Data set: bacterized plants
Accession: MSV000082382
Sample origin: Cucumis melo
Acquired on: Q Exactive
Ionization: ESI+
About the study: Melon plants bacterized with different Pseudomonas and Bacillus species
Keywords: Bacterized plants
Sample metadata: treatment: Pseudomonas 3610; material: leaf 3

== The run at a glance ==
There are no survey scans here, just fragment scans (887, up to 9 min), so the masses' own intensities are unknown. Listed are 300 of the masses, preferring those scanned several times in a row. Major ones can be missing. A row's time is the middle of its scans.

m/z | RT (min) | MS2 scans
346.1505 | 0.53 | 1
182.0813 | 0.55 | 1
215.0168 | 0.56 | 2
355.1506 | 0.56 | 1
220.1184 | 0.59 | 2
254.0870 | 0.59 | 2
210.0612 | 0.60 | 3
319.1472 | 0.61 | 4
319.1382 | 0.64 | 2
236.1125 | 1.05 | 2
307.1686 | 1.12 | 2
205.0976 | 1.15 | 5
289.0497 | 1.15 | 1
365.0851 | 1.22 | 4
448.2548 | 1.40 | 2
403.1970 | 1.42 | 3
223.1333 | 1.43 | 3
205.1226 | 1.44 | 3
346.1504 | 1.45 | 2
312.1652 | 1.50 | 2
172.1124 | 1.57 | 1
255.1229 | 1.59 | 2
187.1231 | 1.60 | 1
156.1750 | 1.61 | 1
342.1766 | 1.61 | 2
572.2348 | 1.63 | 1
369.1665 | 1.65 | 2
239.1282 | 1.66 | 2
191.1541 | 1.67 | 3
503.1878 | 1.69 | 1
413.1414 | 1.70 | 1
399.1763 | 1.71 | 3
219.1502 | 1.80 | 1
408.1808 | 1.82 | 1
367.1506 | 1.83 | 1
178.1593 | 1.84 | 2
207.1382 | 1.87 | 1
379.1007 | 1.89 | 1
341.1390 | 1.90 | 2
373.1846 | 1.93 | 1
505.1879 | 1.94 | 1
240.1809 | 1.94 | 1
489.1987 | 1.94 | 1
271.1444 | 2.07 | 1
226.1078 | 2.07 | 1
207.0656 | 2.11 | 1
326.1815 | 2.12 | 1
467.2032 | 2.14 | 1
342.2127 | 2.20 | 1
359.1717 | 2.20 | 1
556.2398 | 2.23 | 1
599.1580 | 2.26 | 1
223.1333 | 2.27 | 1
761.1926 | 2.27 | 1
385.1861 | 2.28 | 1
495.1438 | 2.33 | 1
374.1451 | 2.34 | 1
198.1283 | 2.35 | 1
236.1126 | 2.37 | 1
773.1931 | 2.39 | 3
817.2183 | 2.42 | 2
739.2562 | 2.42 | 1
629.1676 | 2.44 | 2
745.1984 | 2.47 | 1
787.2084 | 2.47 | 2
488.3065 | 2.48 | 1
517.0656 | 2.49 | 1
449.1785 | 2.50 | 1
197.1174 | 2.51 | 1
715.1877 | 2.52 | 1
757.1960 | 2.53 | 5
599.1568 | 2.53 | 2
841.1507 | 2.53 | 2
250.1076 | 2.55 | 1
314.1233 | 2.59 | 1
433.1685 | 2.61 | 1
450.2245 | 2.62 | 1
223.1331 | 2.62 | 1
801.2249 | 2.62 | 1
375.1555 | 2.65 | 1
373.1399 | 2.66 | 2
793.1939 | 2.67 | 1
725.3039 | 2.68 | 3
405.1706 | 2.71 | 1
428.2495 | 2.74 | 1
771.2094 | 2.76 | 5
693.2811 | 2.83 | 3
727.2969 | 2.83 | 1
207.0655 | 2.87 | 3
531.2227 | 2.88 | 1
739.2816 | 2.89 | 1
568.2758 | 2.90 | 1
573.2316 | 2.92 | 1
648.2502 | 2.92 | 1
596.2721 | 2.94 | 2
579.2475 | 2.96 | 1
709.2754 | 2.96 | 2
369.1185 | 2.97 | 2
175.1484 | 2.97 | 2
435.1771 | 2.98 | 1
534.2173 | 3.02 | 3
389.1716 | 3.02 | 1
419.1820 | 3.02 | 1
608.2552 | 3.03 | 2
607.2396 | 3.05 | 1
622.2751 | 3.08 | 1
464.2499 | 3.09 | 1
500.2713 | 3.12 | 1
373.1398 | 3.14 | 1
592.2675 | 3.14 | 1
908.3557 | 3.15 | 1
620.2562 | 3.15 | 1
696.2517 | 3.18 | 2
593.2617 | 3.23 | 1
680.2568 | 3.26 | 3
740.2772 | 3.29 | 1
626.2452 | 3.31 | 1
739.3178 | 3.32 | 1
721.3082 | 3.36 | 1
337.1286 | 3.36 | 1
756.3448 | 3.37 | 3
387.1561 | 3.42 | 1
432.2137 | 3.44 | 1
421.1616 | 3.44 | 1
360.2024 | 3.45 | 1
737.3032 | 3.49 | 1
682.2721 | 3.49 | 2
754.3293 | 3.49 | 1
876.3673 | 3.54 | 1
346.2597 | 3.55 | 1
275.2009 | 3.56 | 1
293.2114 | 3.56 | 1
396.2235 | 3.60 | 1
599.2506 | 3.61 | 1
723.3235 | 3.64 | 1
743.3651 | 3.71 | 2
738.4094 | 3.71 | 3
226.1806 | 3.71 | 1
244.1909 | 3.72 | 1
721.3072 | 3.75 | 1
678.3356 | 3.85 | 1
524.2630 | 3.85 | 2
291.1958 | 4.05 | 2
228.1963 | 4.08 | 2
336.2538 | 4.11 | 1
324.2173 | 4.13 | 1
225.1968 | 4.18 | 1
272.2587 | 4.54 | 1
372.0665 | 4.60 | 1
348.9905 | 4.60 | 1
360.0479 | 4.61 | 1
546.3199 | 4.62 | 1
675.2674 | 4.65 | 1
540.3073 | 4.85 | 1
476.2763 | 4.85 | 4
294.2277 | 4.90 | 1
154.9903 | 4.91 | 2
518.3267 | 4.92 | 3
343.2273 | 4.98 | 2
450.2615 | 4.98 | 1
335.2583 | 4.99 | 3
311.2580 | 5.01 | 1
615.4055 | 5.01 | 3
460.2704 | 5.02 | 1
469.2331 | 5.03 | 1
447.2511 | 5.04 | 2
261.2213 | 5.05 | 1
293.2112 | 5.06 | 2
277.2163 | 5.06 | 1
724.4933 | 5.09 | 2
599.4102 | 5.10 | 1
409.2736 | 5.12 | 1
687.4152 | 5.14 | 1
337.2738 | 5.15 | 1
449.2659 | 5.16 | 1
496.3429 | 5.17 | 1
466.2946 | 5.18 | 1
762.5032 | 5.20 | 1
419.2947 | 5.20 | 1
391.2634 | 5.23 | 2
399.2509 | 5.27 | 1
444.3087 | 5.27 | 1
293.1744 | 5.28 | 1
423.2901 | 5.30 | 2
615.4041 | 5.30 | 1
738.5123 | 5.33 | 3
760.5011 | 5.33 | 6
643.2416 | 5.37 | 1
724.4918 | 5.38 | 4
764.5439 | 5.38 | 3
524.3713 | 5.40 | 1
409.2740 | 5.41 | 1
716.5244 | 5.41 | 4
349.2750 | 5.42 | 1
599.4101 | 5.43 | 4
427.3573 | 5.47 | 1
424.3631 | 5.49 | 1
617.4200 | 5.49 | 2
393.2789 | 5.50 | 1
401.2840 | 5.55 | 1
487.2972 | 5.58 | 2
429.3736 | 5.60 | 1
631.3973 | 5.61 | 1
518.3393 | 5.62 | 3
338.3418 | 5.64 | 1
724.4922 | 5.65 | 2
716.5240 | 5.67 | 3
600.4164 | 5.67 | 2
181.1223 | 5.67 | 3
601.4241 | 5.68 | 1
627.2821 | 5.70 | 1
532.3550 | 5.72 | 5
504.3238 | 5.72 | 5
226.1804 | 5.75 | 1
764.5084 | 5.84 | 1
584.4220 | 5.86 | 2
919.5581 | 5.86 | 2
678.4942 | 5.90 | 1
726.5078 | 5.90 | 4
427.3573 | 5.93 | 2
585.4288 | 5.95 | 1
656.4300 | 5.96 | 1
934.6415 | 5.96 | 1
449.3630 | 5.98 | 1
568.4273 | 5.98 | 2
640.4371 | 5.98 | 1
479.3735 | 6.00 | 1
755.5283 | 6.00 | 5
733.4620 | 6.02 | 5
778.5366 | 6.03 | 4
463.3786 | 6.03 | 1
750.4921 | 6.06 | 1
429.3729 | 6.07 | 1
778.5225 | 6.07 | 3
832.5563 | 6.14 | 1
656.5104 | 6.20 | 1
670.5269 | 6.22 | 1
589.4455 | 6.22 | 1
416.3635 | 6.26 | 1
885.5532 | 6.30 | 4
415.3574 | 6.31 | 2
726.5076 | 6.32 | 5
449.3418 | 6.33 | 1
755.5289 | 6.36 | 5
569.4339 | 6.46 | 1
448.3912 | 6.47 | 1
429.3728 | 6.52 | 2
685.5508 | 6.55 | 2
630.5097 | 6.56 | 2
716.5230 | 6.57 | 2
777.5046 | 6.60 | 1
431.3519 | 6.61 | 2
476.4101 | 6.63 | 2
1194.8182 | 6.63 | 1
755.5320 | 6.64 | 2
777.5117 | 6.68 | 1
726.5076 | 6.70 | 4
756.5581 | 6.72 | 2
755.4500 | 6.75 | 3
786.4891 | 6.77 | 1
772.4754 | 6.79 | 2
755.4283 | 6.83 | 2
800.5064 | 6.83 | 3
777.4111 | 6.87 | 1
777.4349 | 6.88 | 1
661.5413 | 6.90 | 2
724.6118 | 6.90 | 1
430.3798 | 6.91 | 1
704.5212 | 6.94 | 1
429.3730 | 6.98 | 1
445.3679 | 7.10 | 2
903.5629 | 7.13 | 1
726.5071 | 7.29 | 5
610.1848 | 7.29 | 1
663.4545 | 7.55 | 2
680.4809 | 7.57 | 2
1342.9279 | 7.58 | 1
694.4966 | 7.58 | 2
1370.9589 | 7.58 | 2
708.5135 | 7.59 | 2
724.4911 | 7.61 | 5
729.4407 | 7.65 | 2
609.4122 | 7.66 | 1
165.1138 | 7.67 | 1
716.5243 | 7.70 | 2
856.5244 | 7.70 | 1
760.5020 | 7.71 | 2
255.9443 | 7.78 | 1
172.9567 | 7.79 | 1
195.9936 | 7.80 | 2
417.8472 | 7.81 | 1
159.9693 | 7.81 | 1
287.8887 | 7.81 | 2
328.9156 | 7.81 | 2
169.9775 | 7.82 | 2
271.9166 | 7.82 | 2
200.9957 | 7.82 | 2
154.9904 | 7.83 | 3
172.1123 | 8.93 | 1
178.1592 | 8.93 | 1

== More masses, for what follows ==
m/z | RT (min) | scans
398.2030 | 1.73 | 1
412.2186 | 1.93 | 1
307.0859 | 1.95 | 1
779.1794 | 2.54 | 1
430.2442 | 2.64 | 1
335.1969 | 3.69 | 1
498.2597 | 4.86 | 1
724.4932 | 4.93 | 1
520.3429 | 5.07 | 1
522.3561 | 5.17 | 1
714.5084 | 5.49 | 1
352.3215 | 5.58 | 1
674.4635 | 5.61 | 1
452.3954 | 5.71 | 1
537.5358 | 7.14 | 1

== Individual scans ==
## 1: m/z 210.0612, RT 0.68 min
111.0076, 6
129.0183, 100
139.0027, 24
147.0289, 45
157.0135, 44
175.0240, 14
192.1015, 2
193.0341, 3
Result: C6H8O7, seen as [M+NH4]+. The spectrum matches Citric acid, O=C(O)CC(O)(CC(=O)O)C(=O)O (MSI level 2). Compound class: Carboxylic acids and derivatives.
Fragment ions:
- 193.0341: C6H9O7+ (loss of NH3)
- 175.0240: C6H7O6+ (loss of H2O + NH3)
- 157.0135: C6H5O5+ (loss of 2 H2O + NH3)
- 147.0289: C5H7O5+ (loss of CH5NO2)
- 129.0183: C5H5O4+
- 111.0076: C5H3O3+

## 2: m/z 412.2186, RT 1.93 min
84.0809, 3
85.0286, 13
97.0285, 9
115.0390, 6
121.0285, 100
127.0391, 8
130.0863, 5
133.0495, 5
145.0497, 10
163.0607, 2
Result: [M+NH4]+ of C17H30O10; a weak lead is 3-Hexenylvicianoside, CCC=CCCOC1OC(COC2OCC(O)C(O)C2O)C(O)C(O)C1O or something close to it.
Fragment ions:
- 145.0497: C6H9O4+
- 133.0495: C5H9O4+
- 127.0391: C6H7O3+
- 121.0285: C7H5O2+
- 115.0390: C5H7O3+
- 97.0285: C5H5O2+
- 85.0286: C4H5O2+

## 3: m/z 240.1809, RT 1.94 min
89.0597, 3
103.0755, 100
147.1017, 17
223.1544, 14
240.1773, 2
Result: Best structure, with high confidence: Tetraglyme, COCCOCCOCCOCCOC (C10H22O5, [M+NH4]+).
Fragment ions:
- 223.1544: C10H23O5+ (loss of NH3)
- 147.1017: C7H15O3+ (*CCOCCOCCOC)
- 103.0755: C5H11O2+ (*CCOCCOC)
Chance of each structure for C10H22O5 [M+NH4]+:
- Tetraglyme, COCCOCCOCCOCCOC (0.97)
- other (0.03)

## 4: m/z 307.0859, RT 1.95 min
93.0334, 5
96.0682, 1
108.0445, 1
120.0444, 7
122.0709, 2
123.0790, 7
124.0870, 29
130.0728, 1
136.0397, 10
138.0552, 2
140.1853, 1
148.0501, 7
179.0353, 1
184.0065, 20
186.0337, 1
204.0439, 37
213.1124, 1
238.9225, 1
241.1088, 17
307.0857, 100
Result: [M+H]+ of C13H14N4O3S, probably Cc1cc(C)nc(NS(=O)(=O)c2ccc(NC=O)cc2)n1. Likely class: Benzene and substituted derivatives.
Fragment ions:
- 307.0857: C13H15N4O3S+ precursor
- 241.1088: C13H13N4O+ (loss of H2O2S)
- 204.0439: C6H10N3O3S+
- 184.0065: C7H6NO3S+ (*S(=O)(=O)c1ccc(NC=O)cc1)
- 148.0501: C7H6N3O+
- 138.0552: C7H8NO2+
- 136.0397: C7H6NO2+
- 124.0870: C6H10N3+ (*Nc1nc(C)cc(C)n1)
- 123.0790: C6H9N3+•
- 122.0709: C6H8N3+ (*Nc1nc(C)cc(C)n1)
- 120.0444: C7H6NO+ (*c1ccc(NC=O)cc1)
- 93.0334: C6H5O+
Chance of each structure for C13H14N4O3S [M+H]+:
- Cc1cc(C)nc(NS(=O)(=O)c2ccc(NC=O)cc2)n1 (0.73)
- other (0.27)

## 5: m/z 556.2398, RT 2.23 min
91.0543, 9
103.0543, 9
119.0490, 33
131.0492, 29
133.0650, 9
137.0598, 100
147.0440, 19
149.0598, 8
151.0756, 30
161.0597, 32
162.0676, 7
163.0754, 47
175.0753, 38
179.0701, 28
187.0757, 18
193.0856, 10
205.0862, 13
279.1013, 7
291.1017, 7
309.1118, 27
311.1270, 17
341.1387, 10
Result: [M+NH4]+ of C26H34O12; a weak lead is COc1cc(C(OC2OC(CO)C(O)C(O)C2O)C(CO)Oc2ccc(C=CCO)cc2OC)ccc1O or something close to it.
Fragment ions:
- 291.1017: C19H15O3+
- 279.1013: C18H15O3+
- 205.0862: C12H13O3+
- 193.0856: C11H13O3+
- 187.0757: C12H11O2+
- 179.0701: C10H11O3+
- 175.0753: C11H11O2+
- 163.0754: C10H11O2+
- 161.0597: C10H9O2+
- 151.0756: C9H11O2+
- 149.0598: C9H9O2+
- 147.0440: C9H7O2+
- 137.0598: C8H9O2+
- 133.0650: C9H9O+
- 131.0492: C9H7O+
- 119.0490: C8H7O+
- 103.0543: C8H7+
- 91.0543: C7H7+

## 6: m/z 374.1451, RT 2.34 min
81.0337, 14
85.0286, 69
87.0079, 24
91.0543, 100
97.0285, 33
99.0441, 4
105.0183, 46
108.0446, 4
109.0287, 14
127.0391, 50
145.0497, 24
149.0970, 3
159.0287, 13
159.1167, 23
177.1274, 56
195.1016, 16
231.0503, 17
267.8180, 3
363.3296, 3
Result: [M+NH4]+ of C16H20O9; a weak lead is O=C(O)CC(=O)OCC1OC(OCc2ccccc2)C(O)C(O)C1O or something close to it.
Fragment ions:
- 231.0503: C9H11O7+
- 195.1016: C11H15O3+
- 177.1274: C12H17O+
- 159.1167: C12H15+
- 159.0287: C6H7O5+
- 145.0497: C6H9O4+
- 127.0391: C6H7O3+
- 109.0287: C6H5O2+
- 105.0183: C3H5O4+
- 97.0285: C5H5O2+
- 91.0543: C7H7+
- 87.0079: C3H3O3+
- 85.0286: C4H5O2+
- 81.0337: C5H5O+

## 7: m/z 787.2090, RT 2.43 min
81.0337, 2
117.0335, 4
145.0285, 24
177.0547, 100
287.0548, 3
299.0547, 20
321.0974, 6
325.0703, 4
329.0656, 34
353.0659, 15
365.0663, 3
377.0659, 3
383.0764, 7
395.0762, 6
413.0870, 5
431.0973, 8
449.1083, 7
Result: [M+H]+ of C37H38O19: COc1cc(C=CC(=O)OCC2OC(OC3C(c4c(O)cc5oc(-c6ccc(O)c(O)c6)cc(=O)c5c4O)OC(CO)C(O)C3O)C(O)C(O)C2O)ccc1O, or an isomer much like it. Likely class: Flavonoids.
Fragment ions:
- 449.1083: C21H21O11+
- 431.0973: C21H19O10+
- 413.0870: C21H17O9+
- 395.0762: C21H15O8+
- 383.0764: C20H15O8+
- 353.0659: C19H13O7+
- 329.0656: C17H13O7+
- 321.0974: C16H17O7+
- 299.0547: C16H11O6+
- 177.0547: C10H9O3+
- 145.0285: C9H5O2+
Chance of each structure for C37H38O19 [M+H]+:
- COc1cc(C=CC(=O)OCC2OC(OC3C(c4c(O)cc5oc(-c6ccc(O)c(O)c6)cc(=O)c5c4O)OC(CO)C(O)C3O)C(O)C(O)C2O)ccc1O (0.19)
- 7-O-(6-feruoylglucosyl)isoorientin, COc1cc(C=CC(=O)OCC2OC(Oc3cc4oc(-c5ccc(O)c(O)c5)cc(=O)c4c(O)c3C3OC(CO)C(O)C(O)C3O)C(O)C(O)C2O)ccc1O (0.08)
- other (0.73)

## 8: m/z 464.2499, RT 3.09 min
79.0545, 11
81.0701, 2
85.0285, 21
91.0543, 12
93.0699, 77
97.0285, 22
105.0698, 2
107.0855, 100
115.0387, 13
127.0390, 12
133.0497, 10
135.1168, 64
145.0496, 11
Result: C21H34O10, [M+NH4]+: O1C(COC2OCC(O)(CO)C2O)C(O)C(O)C(O)C1OCC1=CCC2CC1C2(C)C or an isomer (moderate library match). Alternative with the same formula: [(1S,5R)-6,6-Dimethylbicyclo[3.1.1]hept-2-en-2-yl]methyl 6-O-alpha-L-arabinopyranosyl-beta-D-glucopyranoside (CC1(C)C2CC=C(COC3OC(COC4OCC(O)C(O)C4O)C(O)C(O)C3O)C1C2). Belongs to Lipids and lipid-like molecules > Prenol lipids.
Fragment ions:
- 145.0496: C6H9O4+
- 135.1168: C10H15+
- 133.0497: C5H9O4+
- 127.0390: C6H7O3+
- 115.0387: C5H7O3+
- 107.0855: C8H11+
- 105.0698: C8H9+
- 97.0285: C5H5O2+
- 93.0699: C7H9+
- 91.0543: C7H7+
- 85.0285: C4H5O2+
- 79.0545: C6H7+

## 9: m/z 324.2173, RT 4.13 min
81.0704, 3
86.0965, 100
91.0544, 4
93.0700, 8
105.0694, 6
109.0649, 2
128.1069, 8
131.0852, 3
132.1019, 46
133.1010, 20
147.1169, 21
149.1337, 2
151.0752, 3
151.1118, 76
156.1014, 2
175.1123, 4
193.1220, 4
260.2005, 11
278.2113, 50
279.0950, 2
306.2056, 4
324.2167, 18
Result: JA-L-Ile, C18H29NO4, [M+H]+, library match (level 2). SMILES CCC=CCC1C(=O)CCC1CC(=O)NC(C(=O)O)C(C)CC A positional isomer or stereoisomer could give the same spectrum. Belongs to Organic acids and derivatives > Carboxylic acids and derivatives.
Fragment ions:
- 324.2167: C18H30NO4+ precursor
- 306.2056: C18H28NO3+ (loss of H2O)
- 278.2113: C17H28NO2+ (loss of CH2O2)
- 260.2005: C17H26NO+ (loss of CH2O2 + H2O)
- 193.1220: C12H17O2+
- 175.1123: C12H15O+
- 156.1014: C8H14NO2+
- 151.1118: C10H15O+
- 151.0752: C9H11O2+
- 147.1169: C11H15+
- 133.1010: C10H13+
- 132.1019: C6H14NO2+
- 131.0852: C10H11+
- 128.1069: C7H14NO+
- 109.0649: C7H9O+
- 105.0694: C8H9+
- 93.0700: C7H9+
- 91.0544: C7H7+
- 86.0965: C5H12N+
- 81.0704: C6H9+

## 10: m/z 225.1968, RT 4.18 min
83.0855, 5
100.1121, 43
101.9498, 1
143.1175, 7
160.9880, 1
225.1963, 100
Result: Best structure, with high confidence: Dicyclohexylurea, O=C(NC1CCCCC1)NC1CCCCC1 (C13H24N2O, [M+H]+). Likely class: Organic carbonic acids and derivatives.
Fragment ions:
- 225.1963: C13H25N2O+ precursor
- 143.1175: C7H15N2O+ (*NC(=O)NC1CCCCC1)
- 100.1121: C6H14N+ (*NC1CCCCC1)
- 83.0855: C6H11+ (*C1CCCCC1)
Chance of each structure for C13H24N2O [M+H]+:
- Dicyclohexylurea, O=C(NC1CCCCC1)NC1CCCCC1 (0.98)
- other (0.02)

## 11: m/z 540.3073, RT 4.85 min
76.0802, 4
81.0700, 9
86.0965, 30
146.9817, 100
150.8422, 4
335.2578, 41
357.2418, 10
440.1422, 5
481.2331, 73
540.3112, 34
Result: Tentatively the lipid LPC 18:3 (C26H48NO7P, [M+Na]+).
Fragment ions:
- 540.3112: C26H48NNaO7P+ precursor
- 481.2331: C23H39NaO7P+ (loss of C3H9N)
- 357.2418: C23H33O3+
- 335.2578: C21H35O3+
- 146.9817: C2H5NaO4P+
- 86.0965: C5H12N+
- 81.0700: C6H9+

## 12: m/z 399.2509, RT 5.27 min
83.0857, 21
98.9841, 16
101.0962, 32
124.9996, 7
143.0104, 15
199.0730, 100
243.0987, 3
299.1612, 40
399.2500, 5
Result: [M+H]+, C18H39O7P, CCCCOCCOP(=O)(OCCOCCCC)OCCOCCCC, Tri(butoxyethyl)phosphate [level 2]. Belongs to Organic acids and derivatives / Organic phosphoric acids and derivatives.
Fragment ions:
- 399.2500: C18H40O7P+ precursor
- 299.1612: C12H28O6P+ (*OP(=O)(OCCOCCCC)OCCOCCCC)
- 243.0987: C8H20O6P+
- 199.0730: C6H16O5P+
- 143.0104: C2H8O5P+
- 124.9996: C2H6O4P+
- 101.0962: C6H13O+ (*CCOCCCC)
- 98.9841: H4O4P+
- 83.0857: C6H11+

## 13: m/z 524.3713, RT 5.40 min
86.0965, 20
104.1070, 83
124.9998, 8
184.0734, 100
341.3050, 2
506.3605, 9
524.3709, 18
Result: [M+H]+ of LPC 18:0, C26H54NO7P (rule-based lipid annotation).
Fragment ions:
- 524.3709: C26H55NO7P+ precursor
- 506.3605: C26H53NO6P+ (loss of H2O)
- 184.0734: C5H15NO4P+
- 124.9998: C2H6O4P+
- 104.1070: C5H14NO+
- 86.0965: C5H12N+

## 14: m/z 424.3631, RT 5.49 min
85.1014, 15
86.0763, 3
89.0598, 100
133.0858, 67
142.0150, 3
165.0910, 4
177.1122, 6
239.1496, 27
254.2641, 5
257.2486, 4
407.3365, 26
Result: [M+NH4]+ of C22H46O6; probably Laureth-5, CCCCCCCCCCCCOCCOCCOCCOCCOCCO or a near isomer. Likely class: Organooxygen compounds.
Fragment ions:
- 407.3365: C22H47O6+ (loss of NH3)
- 239.1496: C10H23O6+
- 165.0910: C10H13O2+
- 85.1014: C6H13+

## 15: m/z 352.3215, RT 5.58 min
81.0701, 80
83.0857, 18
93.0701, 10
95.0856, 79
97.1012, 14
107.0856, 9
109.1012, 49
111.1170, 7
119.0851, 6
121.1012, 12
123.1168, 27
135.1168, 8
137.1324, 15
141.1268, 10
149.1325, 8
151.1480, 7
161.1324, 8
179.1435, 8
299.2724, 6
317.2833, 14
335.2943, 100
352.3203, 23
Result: Tentatively the lipid FA 22:3 (C22H38O2, [M+NH4]+).
Fragment ions:
- 352.3203: C22H42NO2+ precursor
- 335.2943: C22H39O2+ (loss of NH3)
- 317.2833: C22H37O+ (loss of H2O + NH3)
- 299.2724: C22H35+ (loss of 2 H2O + NH3)
- 179.1435: C12H19O+
- 161.1324: C12H17+
- 151.1480: C11H19+
- 149.1325: C11H17+
- 141.1268: C9H17O+
- 137.1324: C10H17+
- 135.1168: C10H15+
- 123.1168: C9H15+
- 121.1012: C9H13+
- 119.0851: C9H11+
- 111.1170: C8H15+
- 109.1012: C8H13+
- 107.0856: C8H11+
- 97.1012: C7H13+
- 95.0856: C7H11+
- 93.0701: C7H9+
- 83.0857: C6H11+
- 81.0701: C6H9+

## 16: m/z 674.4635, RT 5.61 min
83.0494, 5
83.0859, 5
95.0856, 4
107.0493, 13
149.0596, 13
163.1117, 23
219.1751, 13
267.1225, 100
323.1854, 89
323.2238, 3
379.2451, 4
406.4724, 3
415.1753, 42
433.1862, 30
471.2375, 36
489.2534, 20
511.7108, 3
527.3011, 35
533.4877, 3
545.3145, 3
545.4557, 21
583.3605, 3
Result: [M+NH4]+ of C39H60O8, probably CC(C)(C)c1cc(CCC(=O)OCC(CO)(CO)COC(=O)CCc2cc(C(C)(C)C)c(O)c(C(C)(C)C)c2)cc(C(C)(C)C)c1O.
Fragment ions:
- 545.4557: C35H61O4+
- 433.1862: C23H29O8+
- 323.1854: C18H27O5+
- 267.1225: C14H19O5+
- 219.1751: C15H23O+ (*Cc1cc(C(C)(C)C)c(O)c(C(C)(C)C)c1)
- 163.1117: C11H15O+
- 149.0596: C9H9O2+
- 107.0493: C7H7O+ hydroxybenzyl
- 83.0859: C6H11+
- 83.0494: C5H7O+
Chance of each structure for C39H60O8 [M+NH4]+:
- CC(C)(C)c1cc(CCC(=O)OCC(CO)(CO)COC(=O)CCc2cc(C(C)(C)C)c(O)c(C(C)(C)C)c2)cc(C(C)(C)C)c1O (0.76)
- other (0.24)

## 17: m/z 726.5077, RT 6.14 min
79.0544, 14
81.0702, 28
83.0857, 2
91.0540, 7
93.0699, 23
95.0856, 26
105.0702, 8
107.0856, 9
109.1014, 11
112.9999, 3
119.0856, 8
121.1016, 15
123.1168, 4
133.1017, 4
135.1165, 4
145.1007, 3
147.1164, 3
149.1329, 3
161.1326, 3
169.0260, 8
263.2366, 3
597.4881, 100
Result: [M+NH4]+ of C40H69O8P; a weak lead is CCC=CCC=CCC=CCCCCCCCC(=O)OC(COC(=O)CCCCCCCC=CCC=CCCCCC)COP(=O)(O)OC or something close to it. Likely class: Glycerophospholipids.
Fragment ions:
- 169.0260: C4H10O5P+
- 135.1165: C10H15+
- 121.1016: C9H13+
- 119.0856: C9H11+
- 109.1014: C8H13+
- 107.0856: C8H11+
- 105.0702: C8H9+
- 95.0856: C7H11+
- 93.0699: C7H9+
- 91.0540: C7H7+
- 81.0702: C6H9+
- 79.0544: C6H7+

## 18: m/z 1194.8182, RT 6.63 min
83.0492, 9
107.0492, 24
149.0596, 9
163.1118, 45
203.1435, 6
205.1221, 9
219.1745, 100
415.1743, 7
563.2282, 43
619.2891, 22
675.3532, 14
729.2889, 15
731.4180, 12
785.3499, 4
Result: [M+NH4]+ of C73H108O12, probably Antioxidant 1010, CC(C)(C)c1cc(CCC(=O)OCC(COC(=O)CCc2cc(C(C)(C)C)c(O)c(C(C)(C)C)c2)(COC(=O)CCc2cc(C(C)(C)C)c(O)c(C(C)(C)C)c2)COC(=O)CCc2cc(C(C)(C)C)c(O)c(C(C)(C)C)c2)cc(C(C)(C)C)c1O.
Fragment ions:
- 729.2889: C41H45O12+
- 675.3532: C40H51O9+
- 415.1743: C23H27O7+
- 219.1745: C15H23O+ (*Cc1cc(C(C)(C)C)c(O)c(C(C)(C)C)c1)
- 205.1221: C13H17O2+
- 203.1435: C14H19O+
- 163.1118: C11H15O+
- 149.0596: C9H9O2+
- 107.0492: C7H7O+ hydroxybenzyl
- 83.0492: C5H7O+
Chance of each structure for C73H108O12 [M+NH4]+:
- Antioxidant 1010, CC(C)(C)c1cc(CCC(=O)OCC(COC(=O)CCc2cc(C(C)(C)C)c(O)c(C(C)(C)C)c2)(COC(=O)CCc2cc(C(C)(C)C)c(O)c(C(C)(C)C)c2)COC(=O)CCc2cc(C(C)(C)C)c(O)c(C(C)(C)C)c2)cc(C(C)(C)C)c1O (0.85)
- other (0.15)

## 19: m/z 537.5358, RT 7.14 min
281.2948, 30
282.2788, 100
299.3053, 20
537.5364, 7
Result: [M+H]+ of C34H68N2O2; probably N-[2-(hexadecanoylamino)ethyl]hexadecanamide, CCCCCCCCCCCCCCCC(=O)NCCNC(=O)CCCCCCCCCCCCCCC or a near isomer. Likely class: Fatty Acyls.
Fragment ions:
- 537.5364: C34H69N2O2+ precursor
- 299.3053: C18H39N2O+
- 282.2788: C18H36NO+
- 281.2948: C18H37N2+

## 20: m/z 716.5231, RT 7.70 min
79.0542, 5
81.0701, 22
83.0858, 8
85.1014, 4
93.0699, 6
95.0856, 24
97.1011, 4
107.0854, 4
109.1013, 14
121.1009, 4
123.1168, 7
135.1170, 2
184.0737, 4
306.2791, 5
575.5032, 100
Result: Fragments are those of a phosphatidylethanolamine. Mass fits PE 34:2, C39H74NO8P, as [M+H]+.
Fragment ions:
- 575.5032: C37H67O4+
- 306.2791: C20H36NO+
- 123.1168: C9H15+
- 109.1013: C8H13+
- 107.0854: C8H11+
- 95.0856: C7H11+
- 93.0699: C7H9+
- 85.1014: C6H13+
- 83.0858: C6H11+
- 81.0701: C6H9+
- 79.0542: C6H7+

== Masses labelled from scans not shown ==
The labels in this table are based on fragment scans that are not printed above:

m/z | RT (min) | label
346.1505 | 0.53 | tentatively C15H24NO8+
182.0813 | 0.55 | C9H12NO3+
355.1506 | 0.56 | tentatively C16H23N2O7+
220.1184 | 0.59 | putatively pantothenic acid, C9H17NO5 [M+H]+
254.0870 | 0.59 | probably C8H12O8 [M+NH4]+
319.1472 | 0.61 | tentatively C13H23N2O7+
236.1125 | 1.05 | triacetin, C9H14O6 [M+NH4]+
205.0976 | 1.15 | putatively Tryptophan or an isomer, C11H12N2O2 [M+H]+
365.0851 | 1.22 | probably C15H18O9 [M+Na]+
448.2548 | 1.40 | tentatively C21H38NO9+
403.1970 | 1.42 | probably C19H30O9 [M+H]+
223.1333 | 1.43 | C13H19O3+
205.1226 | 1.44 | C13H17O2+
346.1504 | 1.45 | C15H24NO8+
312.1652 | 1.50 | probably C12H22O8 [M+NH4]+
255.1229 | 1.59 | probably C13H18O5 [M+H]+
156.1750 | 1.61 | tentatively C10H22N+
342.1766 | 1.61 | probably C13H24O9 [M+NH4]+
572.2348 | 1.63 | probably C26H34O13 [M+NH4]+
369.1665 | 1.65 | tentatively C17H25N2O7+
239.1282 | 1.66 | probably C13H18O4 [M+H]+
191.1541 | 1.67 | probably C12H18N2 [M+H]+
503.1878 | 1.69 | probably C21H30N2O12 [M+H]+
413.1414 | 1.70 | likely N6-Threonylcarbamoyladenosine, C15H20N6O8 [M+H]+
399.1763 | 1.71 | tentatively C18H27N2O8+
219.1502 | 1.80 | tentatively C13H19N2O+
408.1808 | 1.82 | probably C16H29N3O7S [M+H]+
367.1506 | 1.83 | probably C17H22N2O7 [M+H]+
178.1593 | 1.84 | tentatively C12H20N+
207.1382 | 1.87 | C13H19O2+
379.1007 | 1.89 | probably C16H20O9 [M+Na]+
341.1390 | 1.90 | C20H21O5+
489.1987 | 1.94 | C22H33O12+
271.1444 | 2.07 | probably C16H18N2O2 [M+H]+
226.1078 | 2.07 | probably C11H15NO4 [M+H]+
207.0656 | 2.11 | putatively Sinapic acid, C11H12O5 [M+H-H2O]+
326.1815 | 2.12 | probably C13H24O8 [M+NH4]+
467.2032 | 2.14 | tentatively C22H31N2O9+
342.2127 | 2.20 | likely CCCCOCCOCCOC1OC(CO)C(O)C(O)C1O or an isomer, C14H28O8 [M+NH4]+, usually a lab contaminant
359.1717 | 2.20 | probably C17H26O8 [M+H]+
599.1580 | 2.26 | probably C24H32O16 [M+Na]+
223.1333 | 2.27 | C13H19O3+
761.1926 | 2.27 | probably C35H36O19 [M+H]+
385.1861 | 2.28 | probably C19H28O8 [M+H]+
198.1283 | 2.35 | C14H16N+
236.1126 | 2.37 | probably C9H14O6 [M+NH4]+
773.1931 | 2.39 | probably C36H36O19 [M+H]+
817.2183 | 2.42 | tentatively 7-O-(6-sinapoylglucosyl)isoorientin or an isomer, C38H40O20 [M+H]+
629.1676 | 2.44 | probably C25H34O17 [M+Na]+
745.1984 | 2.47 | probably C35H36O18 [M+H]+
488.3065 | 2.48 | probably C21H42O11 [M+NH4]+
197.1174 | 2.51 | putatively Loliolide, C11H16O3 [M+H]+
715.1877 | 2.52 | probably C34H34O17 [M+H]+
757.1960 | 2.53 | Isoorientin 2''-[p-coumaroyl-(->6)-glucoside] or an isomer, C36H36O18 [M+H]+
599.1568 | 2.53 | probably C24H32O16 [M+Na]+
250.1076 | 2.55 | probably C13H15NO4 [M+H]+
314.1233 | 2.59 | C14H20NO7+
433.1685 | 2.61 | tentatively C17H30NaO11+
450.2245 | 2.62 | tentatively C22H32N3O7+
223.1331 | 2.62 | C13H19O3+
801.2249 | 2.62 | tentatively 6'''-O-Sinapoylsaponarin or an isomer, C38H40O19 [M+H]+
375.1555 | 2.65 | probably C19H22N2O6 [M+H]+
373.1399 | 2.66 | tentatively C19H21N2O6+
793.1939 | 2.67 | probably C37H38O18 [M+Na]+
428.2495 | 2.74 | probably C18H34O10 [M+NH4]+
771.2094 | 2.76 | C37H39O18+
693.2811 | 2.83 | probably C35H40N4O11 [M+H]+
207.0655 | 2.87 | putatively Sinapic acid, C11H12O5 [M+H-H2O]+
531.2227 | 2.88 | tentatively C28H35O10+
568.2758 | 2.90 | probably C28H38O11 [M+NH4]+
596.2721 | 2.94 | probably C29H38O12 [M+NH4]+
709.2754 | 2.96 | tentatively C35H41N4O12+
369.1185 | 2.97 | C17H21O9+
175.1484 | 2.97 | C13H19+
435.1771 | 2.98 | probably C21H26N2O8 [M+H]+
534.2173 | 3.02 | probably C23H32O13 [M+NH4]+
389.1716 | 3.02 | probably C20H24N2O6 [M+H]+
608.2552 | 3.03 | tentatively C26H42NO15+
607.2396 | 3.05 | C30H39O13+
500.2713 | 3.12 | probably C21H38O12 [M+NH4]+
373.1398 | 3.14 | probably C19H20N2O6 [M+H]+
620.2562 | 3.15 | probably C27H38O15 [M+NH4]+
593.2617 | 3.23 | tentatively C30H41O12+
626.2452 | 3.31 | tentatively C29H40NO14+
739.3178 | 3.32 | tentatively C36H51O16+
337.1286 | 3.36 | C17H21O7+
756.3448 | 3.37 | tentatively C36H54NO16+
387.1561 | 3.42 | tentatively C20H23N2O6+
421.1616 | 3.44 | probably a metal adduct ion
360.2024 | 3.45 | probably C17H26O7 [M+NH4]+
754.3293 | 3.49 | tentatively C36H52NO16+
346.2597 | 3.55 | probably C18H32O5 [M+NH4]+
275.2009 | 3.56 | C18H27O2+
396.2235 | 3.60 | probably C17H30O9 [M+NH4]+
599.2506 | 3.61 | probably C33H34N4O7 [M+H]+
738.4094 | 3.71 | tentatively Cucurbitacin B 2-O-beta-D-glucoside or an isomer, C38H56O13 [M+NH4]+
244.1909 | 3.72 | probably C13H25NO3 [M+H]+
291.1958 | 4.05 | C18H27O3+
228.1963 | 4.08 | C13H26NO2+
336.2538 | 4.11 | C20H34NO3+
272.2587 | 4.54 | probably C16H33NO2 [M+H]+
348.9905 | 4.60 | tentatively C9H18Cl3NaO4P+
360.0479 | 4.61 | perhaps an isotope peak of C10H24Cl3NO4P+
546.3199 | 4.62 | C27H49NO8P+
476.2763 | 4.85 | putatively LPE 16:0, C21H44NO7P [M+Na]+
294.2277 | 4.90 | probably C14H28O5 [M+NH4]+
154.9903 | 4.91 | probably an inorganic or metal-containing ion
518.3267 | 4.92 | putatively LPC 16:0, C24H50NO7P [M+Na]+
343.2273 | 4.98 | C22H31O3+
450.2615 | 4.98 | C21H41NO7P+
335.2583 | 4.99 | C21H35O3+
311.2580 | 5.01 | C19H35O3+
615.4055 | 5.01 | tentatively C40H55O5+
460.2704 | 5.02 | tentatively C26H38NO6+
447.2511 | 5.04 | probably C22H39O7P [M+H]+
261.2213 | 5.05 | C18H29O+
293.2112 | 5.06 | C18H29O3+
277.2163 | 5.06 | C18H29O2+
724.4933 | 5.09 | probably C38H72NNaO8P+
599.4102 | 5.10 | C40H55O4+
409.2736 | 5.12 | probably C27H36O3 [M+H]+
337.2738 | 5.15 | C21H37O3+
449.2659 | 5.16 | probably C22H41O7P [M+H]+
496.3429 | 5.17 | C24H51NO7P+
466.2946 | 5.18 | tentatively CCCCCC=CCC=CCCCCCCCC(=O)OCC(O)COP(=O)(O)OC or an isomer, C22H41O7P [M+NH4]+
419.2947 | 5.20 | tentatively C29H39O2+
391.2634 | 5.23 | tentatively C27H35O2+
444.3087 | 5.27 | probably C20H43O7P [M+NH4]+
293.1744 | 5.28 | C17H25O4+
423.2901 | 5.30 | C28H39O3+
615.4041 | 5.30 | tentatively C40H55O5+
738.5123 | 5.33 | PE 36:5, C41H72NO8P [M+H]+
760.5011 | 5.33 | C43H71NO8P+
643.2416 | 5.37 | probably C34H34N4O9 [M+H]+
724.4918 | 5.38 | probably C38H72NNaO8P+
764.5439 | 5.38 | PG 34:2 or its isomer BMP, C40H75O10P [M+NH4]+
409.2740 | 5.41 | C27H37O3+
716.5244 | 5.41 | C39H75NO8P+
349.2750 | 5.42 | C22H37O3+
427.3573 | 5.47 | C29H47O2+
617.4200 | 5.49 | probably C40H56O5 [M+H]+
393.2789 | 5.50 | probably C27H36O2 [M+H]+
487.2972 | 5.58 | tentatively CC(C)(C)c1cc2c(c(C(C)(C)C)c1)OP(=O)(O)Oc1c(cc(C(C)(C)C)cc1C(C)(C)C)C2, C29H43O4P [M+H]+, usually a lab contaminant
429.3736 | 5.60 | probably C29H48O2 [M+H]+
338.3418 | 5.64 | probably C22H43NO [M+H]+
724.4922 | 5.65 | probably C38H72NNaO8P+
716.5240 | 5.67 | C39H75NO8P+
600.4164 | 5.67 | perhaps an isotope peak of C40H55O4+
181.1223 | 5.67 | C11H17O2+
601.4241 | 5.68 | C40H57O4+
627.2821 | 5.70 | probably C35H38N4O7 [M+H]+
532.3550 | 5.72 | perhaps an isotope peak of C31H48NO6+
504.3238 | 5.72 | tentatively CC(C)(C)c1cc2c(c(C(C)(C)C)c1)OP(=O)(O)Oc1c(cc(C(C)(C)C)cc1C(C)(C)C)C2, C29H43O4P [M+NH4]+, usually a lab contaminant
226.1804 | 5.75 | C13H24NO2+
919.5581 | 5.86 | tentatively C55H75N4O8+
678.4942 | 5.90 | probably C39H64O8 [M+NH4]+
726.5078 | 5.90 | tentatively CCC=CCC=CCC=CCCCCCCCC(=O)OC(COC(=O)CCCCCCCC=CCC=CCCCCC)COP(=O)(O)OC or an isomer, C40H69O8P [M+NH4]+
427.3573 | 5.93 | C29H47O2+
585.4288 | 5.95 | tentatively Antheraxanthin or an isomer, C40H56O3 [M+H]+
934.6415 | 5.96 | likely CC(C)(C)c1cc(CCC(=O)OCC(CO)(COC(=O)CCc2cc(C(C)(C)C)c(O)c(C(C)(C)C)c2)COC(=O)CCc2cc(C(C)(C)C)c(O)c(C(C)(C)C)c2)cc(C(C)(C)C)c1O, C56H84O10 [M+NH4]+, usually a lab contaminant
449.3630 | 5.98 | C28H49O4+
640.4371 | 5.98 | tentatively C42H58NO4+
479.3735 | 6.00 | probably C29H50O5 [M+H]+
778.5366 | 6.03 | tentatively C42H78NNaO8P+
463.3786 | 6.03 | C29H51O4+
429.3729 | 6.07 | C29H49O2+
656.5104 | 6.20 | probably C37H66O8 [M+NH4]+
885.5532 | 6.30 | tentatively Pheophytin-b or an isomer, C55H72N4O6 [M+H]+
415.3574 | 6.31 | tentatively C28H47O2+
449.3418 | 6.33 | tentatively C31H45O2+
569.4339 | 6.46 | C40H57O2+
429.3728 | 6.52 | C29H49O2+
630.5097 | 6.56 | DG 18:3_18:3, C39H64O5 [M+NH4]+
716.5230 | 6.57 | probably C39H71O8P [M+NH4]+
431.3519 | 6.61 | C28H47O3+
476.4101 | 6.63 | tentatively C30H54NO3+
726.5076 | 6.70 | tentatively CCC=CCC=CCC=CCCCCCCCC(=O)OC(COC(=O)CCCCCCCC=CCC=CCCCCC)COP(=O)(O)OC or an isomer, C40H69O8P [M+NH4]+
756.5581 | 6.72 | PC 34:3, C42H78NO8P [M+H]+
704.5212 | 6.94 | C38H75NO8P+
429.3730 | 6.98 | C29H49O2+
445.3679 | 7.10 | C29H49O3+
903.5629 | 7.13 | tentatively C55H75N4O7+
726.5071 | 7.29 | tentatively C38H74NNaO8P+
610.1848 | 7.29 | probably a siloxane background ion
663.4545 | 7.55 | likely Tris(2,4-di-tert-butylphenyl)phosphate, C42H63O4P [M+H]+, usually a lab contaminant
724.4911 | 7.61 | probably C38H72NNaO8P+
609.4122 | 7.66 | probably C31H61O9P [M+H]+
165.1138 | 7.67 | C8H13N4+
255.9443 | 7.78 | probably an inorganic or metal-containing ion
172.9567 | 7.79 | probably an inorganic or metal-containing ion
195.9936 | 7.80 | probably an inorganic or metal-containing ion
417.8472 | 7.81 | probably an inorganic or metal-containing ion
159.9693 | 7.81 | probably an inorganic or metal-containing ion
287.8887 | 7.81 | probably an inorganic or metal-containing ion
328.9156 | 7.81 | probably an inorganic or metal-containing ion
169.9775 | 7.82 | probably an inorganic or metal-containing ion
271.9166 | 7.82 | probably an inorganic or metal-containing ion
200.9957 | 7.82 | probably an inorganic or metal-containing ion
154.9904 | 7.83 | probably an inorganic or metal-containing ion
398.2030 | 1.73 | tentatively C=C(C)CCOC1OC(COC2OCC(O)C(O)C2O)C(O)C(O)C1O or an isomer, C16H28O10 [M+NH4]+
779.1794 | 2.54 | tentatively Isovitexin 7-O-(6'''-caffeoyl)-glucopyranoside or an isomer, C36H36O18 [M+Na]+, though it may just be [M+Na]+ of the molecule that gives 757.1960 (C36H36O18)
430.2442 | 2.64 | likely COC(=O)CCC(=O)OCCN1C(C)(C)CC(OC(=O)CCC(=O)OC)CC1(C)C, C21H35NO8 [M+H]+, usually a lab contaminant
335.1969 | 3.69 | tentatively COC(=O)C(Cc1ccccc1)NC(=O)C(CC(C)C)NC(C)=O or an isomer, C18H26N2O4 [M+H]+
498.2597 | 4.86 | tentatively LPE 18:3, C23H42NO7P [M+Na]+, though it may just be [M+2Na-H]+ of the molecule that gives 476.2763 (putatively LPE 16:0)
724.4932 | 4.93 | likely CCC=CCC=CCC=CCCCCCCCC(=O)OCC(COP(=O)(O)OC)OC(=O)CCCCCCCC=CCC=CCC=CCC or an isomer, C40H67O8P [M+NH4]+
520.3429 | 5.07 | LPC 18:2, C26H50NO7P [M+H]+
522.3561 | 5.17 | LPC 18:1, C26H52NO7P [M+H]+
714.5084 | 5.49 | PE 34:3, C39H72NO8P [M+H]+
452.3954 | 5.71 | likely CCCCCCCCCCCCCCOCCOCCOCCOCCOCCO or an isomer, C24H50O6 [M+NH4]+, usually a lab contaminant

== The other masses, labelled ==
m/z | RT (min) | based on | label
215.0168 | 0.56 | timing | probably [M+Na]+ of the molecule that gives 210.0612 (putatively Citric acid)
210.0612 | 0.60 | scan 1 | putatively Citric acid, C6H8O7 [M+NH4]+
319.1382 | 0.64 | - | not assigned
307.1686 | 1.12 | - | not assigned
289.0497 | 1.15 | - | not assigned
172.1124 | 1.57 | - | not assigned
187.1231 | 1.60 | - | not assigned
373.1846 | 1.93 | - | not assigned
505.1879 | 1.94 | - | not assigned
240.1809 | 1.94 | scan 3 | Tetraglyme, C10H22O5 [M+NH4]+, usually a lab contaminant
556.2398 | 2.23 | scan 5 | tentatively COc1cc(C(OC2OC(CO)C(O)C(O)C2O)C(CO)Oc2ccc(C=CCO)cc2OC)ccc1O or an isomer, C26H34O12 [M+NH4]+
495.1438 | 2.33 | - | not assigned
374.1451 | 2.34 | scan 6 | tentatively O=C(O)CC(=O)OCC1OC(OCc2ccccc2)C(O)C(O)C1O or an isomer, C16H20O9 [M+NH4]+
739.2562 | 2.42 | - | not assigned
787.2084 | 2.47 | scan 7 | COc1cc(C=CC(=O)OCC2OC(OC3C(c4c(O)cc5oc(-c6ccc(O)c(O)c6)cc(=O)c5c4O)OC(CO)C(O)C3O)C(O)C(O)C2O)ccc1O or an isomer, C37H38O19 [M+H]+
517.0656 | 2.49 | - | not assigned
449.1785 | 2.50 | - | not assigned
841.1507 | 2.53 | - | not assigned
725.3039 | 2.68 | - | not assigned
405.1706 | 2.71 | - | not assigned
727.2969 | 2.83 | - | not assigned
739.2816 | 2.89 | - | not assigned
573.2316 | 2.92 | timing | probably [M+Na]+ of the molecule that gives 568.2758 (C28H38O11)
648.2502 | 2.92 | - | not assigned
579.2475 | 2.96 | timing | probably [M+H]+ of the molecule that gives 596.2721 (C29H38O12)
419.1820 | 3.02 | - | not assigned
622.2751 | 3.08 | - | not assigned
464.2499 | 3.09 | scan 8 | tentatively CC1(C)C2CC=C(COC3OC(COC4OCC(O)(CO)C4O)C(O)C(O)C3O)C1C2 or an isomer, C21H34O10 [M+NH4]+
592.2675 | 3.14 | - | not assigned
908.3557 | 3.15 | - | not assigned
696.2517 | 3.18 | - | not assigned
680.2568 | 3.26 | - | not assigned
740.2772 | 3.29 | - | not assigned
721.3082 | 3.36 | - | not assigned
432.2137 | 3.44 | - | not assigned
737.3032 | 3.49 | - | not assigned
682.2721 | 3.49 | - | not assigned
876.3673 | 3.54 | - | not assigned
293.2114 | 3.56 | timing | probably [M+H-2H2O]+ of the molecule that gives 346.2597 (C18H32O5)
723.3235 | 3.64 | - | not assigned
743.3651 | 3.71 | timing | probably [M+Na]+ of the molecule that gives 738.4094 (tentatively Cucurbitacin B 2-O-beta-D-glucoside or an isomer)
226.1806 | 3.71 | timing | probably [M+H-H2O]+ of the molecule that gives 244.1909 (C13H25NO3)
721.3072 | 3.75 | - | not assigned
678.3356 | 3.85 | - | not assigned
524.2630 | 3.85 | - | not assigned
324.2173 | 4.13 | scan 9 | putatively JA-L-Ile or an isomer, C18H29NO4 [M+H]+
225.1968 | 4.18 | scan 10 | Dicyclohexylurea, C13H24N2O [M+H]+, usually a lab contaminant
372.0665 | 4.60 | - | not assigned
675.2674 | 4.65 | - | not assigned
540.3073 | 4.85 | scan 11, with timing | tentatively LPC 18:3, C26H48NO7P [M+Na]+, though it may just be [M+2Na-H]+ of the molecule that gives 518.3267 (putatively LPC 16:0)
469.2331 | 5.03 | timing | probably [M+Na]+ of the molecule that gives 447.2511 (C22H39O7P)
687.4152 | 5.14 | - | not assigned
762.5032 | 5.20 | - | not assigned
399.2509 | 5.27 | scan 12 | putatively Tri(butoxyethyl)phosphate, C18H39O7P [M+H]+, usually a lab contaminant
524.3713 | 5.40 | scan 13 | LPC 18:0, C26H54NO7P [M+H]+
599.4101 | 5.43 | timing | probably [M+H-H2O]+ of the molecule that gives 617.4200 (C40H56O5)
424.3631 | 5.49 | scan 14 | likely Laureth-5 or an isomer, C22H46O6 [M+NH4]+, usually a lab contaminant
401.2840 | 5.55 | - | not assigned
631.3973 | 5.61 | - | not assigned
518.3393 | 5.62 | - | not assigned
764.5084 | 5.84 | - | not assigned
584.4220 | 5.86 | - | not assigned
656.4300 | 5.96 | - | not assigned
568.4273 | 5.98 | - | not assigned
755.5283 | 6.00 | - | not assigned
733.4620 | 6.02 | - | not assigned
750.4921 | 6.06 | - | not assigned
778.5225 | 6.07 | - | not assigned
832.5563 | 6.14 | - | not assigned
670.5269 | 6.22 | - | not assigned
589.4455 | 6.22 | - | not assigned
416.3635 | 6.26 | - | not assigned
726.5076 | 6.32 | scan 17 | tentatively CCC=CCC=CCC=CCCCCCCCC(=O)OC(COC(=O)CCCCCCCC=CCC=CCCCCC)COP(=O)(O)OC or an isomer, C40H69O8P [M+NH4]+
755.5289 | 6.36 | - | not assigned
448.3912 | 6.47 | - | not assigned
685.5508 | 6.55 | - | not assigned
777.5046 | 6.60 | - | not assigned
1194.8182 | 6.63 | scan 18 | likely Antioxidant 1010, C73H108O12 [M+NH4]+, usually a lab contaminant
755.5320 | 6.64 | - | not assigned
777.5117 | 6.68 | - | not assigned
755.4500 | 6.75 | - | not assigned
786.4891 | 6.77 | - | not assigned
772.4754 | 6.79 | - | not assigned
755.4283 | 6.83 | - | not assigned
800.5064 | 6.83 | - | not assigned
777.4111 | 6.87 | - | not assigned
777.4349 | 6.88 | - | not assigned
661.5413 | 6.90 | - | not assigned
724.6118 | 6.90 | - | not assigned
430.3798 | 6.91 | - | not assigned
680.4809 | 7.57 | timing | probably [M+NH4]+ of the molecule that gives 663.4545 (likely Tris(2,4-di-tert-butylphenyl)phosphate), usually a lab contaminant
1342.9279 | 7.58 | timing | probably [2M+NH4]+ of the molecule that gives 663.4545 (likely Tris(2,4-di-tert-butylphenyl)phosphate), usually a lab contaminant
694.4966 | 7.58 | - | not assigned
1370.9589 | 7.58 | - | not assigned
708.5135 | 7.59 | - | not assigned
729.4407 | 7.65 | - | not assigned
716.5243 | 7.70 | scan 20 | PE 34:2, C39H74NO8P [M+H]+
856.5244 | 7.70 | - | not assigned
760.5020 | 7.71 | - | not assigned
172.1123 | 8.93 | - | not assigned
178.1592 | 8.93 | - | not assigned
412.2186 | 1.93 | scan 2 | tentatively 3-Hexenylvicianoside or an isomer, C17H30O10 [M+NH4]+
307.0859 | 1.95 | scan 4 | likely Cc1cc(C)nc(NS(=O)(=O)c2ccc(NC=O)cc2)n1, C13H14N4O3S [M+H]+
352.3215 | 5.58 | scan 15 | tentatively FA 22:3, C22H38O2 [M+NH4]+
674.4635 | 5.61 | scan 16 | likely CC(C)(C)c1cc(CCC(=O)OCC(CO)(CO)COC(=O)CCc2cc(C(C)(C)C)c(O)c(C(C)(C)C)c2)cc(C(C)(C)C)c1O, C39H60O8 [M+NH4]+, usually a lab contaminant
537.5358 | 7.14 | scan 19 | likely N-[2-(hexadecanoylamino)ethyl]hexadecanamide or an isomer, C34H68N2O2 [M+H]+, usually a lab contaminant

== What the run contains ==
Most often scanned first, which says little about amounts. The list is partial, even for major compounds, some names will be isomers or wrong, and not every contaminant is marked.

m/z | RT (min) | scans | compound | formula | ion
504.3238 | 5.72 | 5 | tentatively CC(C)(C)c1cc2c(c(C(C)(C)C)c1)OP(=O)(O)Oc1c(cc(C(C)(C)C)cc1C(C)(C)C)C2, usually a lab contaminant | C29H43O4P | [M+NH4]+
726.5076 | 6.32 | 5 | tentatively CCC=CCC=CCC=CCCCCCCCC(=O)OC(COC(=O)CCCCCCCC=CCC=CCCCCC)COP(=O)(O)OC or an isomer | C40H69O8P | [M+NH4]+
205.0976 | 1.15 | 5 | putatively Tryptophan or an isomer | C11H12N2O2 | [M+H]+
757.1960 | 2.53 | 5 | Isoorientin 2''-[p-coumaroyl-(->6)-glucoside] or an isomer | C36H36O18 | [M+H]+
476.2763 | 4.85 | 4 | putatively LPE 16:0 | C21H44NO7P | [M+Na]+
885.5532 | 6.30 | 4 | tentatively Pheophytin-b or an isomer | C55H72N4O6 | [M+H]+
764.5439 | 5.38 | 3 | PG 34:2 or its isomer BMP | C40H75O10P | [M+NH4]+
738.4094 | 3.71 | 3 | tentatively Cucurbitacin B 2-O-beta-D-glucoside or an isomer | C38H56O13 | [M+NH4]+
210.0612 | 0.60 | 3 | putatively Citric acid | C6H8O7 | [M+NH4]+
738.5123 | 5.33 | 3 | PE 36:5 | C41H72NO8P | [M+H]+
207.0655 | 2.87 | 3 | putatively Sinapic acid | C11H12O5 | [M+H-H2O]+
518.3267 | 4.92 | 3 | putatively LPC 16:0 | C24H50NO7P | [M+Na]+
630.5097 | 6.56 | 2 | DG 18:3_18:3 | C39H64O5 | [M+NH4]+
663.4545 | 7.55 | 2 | likely Tris(2,4-di-tert-butylphenyl)phosphate, usually a lab contaminant | C42H63O4P | [M+H]+
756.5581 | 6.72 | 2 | PC 34:3 | C42H78NO8P | [M+H]+
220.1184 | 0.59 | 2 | putatively pantothenic acid | C9H17NO5 | [M+H]+
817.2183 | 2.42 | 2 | tentatively 7-O-(6-sinapoylglucosyl)isoorientin or an isomer | C38H40O20 | [M+H]+
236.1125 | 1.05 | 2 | triacetin | C9H14O6 | [M+NH4]+
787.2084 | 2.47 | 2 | COc1cc(C=CC(=O)OCC2OC(OC3C(c4c(O)cc5oc(-c6ccc(O)c(O)c6)cc(=O)c5c4O)OC(CO)C(O)C3O)C(O)C(O)C2O)ccc1O or an isomer | C37H38O19 | [M+H]+
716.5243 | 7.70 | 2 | PE 34:2 | C39H74NO8P | [M+H]+
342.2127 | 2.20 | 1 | likely CCCCOCCOCCOC1OC(CO)C(O)C(O)C1O or an isomer, usually a lab contaminant | C14H28O8 | [M+NH4]+
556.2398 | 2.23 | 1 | tentatively COc1cc(C(OC2OC(CO)C(O)C(O)C2O)C(CO)Oc2ccc(C=CCO)cc2OC)ccc1O or an isomer | C26H34O12 | [M+NH4]+
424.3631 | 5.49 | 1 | likely Laureth-5 or an isomer, usually a lab contaminant | C22H46O6 | [M+NH4]+
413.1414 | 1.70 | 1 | likely N6-Threonylcarbamoyladenosine | C15H20N6O8 | [M+H]+
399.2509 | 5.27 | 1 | putatively Tri(butoxyethyl)phosphate, usually a lab contaminant | C18H39O7P | [M+H]+
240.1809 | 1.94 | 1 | Tetraglyme, usually a lab contaminant | C10H22O5 | [M+NH4]+
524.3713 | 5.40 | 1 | LPC 18:0 | C26H54NO7P | [M+H]+
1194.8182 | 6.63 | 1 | likely Antioxidant 1010, usually a lab contaminant | C73H108O12 | [M+NH4]+
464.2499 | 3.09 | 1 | tentatively CC1(C)C2CC=C(COC3OC(COC4OCC(O)(CO)C4O)C(O)C(O)C3O)C1C2 or an isomer | C21H34O10 | [M+NH4]+
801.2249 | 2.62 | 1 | tentatively 6'''-O-Sinapoylsaponarin or an isomer | C38H40O19 | [M+H]+
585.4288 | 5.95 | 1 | tentatively Antheraxanthin or an isomer | C40H56O3 | [M+H]+
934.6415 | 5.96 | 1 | likely CC(C)(C)c1cc(CCC(=O)OCC(CO)(COC(=O)CCc2cc(C(C)(C)C)c(O)c(C(C)(C)C)c2)COC(=O)CCc2cc(C(C)(C)C)c(O)c(C(C)(C)C)c2)cc(C(C)(C)C)c1O, usually a lab contaminant | C56H84O10 | [M+NH4]+
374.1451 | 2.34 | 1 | tentatively O=C(O)CC(=O)OCC1OC(OCc2ccccc2)C(O)C(O)C1O or an isomer | C16H20O9 | [M+NH4]+
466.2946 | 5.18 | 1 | tentatively CCCCCC=CCC=CCCCCCCCC(=O)OCC(O)COP(=O)(O)OC or an isomer | C22H41O7P | [M+NH4]+
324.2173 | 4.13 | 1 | putatively JA-L-Ile or an isomer | C18H29NO4 | [M+H]+
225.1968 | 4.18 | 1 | Dicyclohexylurea, usually a lab contaminant | C13H24N2O | [M+H]+
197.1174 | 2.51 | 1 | putatively Loliolide | C11H16O3 | [M+H]+
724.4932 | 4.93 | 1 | likely CCC=CCC=CCC=CCCCCCCCC(=O)OCC(COP(=O)(O)OC)OC(=O)CCCCCCCC=CCC=CCC=CCC or an isomer | C40H67O8P | [M+NH4]+
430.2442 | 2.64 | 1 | likely COC(=O)CCC(=O)OCCN1C(C)(C)CC(OC(=O)CCC(=O)OC)CC1(C)C, usually a lab contaminant | C21H35NO8 | [M+H]+
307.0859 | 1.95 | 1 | likely Cc1cc(C)nc(NS(=O)(=O)c2ccc(NC=O)cc2)n1 | C13H14N4O3S | [M+H]+
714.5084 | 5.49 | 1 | PE 34:3 | C39H72NO8P | [M+H]+
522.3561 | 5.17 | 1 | LPC 18:1 | C26H52NO7P | [M+H]+
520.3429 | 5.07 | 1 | LPC 18:2 | C26H50NO7P | [M+H]+
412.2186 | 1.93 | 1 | tentatively 3-Hexenylvicianoside or an isomer | C17H30O10 | [M+NH4]+
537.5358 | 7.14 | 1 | likely N-[2-(hexadecanoylamino)ethyl]hexadecanamide or an isomer, usually a lab contaminant | C34H68N2O2 | [M+H]+
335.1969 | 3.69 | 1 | tentatively COC(=O)C(Cc1ccccc1)NC(=O)C(CC(C)C)NC(C)=O or an isomer | C18H26N2O4 | [M+H]+
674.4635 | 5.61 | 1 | likely CC(C)(C)c1cc(CCC(=O)OCC(CO)(CO)COC(=O)CCc2cc(C(C)(C)C)c(O)c(C(C)(C)C)c2)cc(C(C)(C)C)c1O, usually a lab contaminant | C39H60O8 | [M+NH4]+
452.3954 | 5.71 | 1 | likely CCCCCCCCCCCCCCOCCOCCOCCOCCOCCO or an isomer, usually a lab contaminant | C24H50O6 | [M+NH4]+
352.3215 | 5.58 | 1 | tentatively FA 22:3 | C22H38O2 | [M+NH4]+
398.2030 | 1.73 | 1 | tentatively C=C(C)CCOC1OC(COC2OCC(O)C(O)C2O)C(O)C(O)C1O or an isomer | C16H28O10 | [M+NH4]+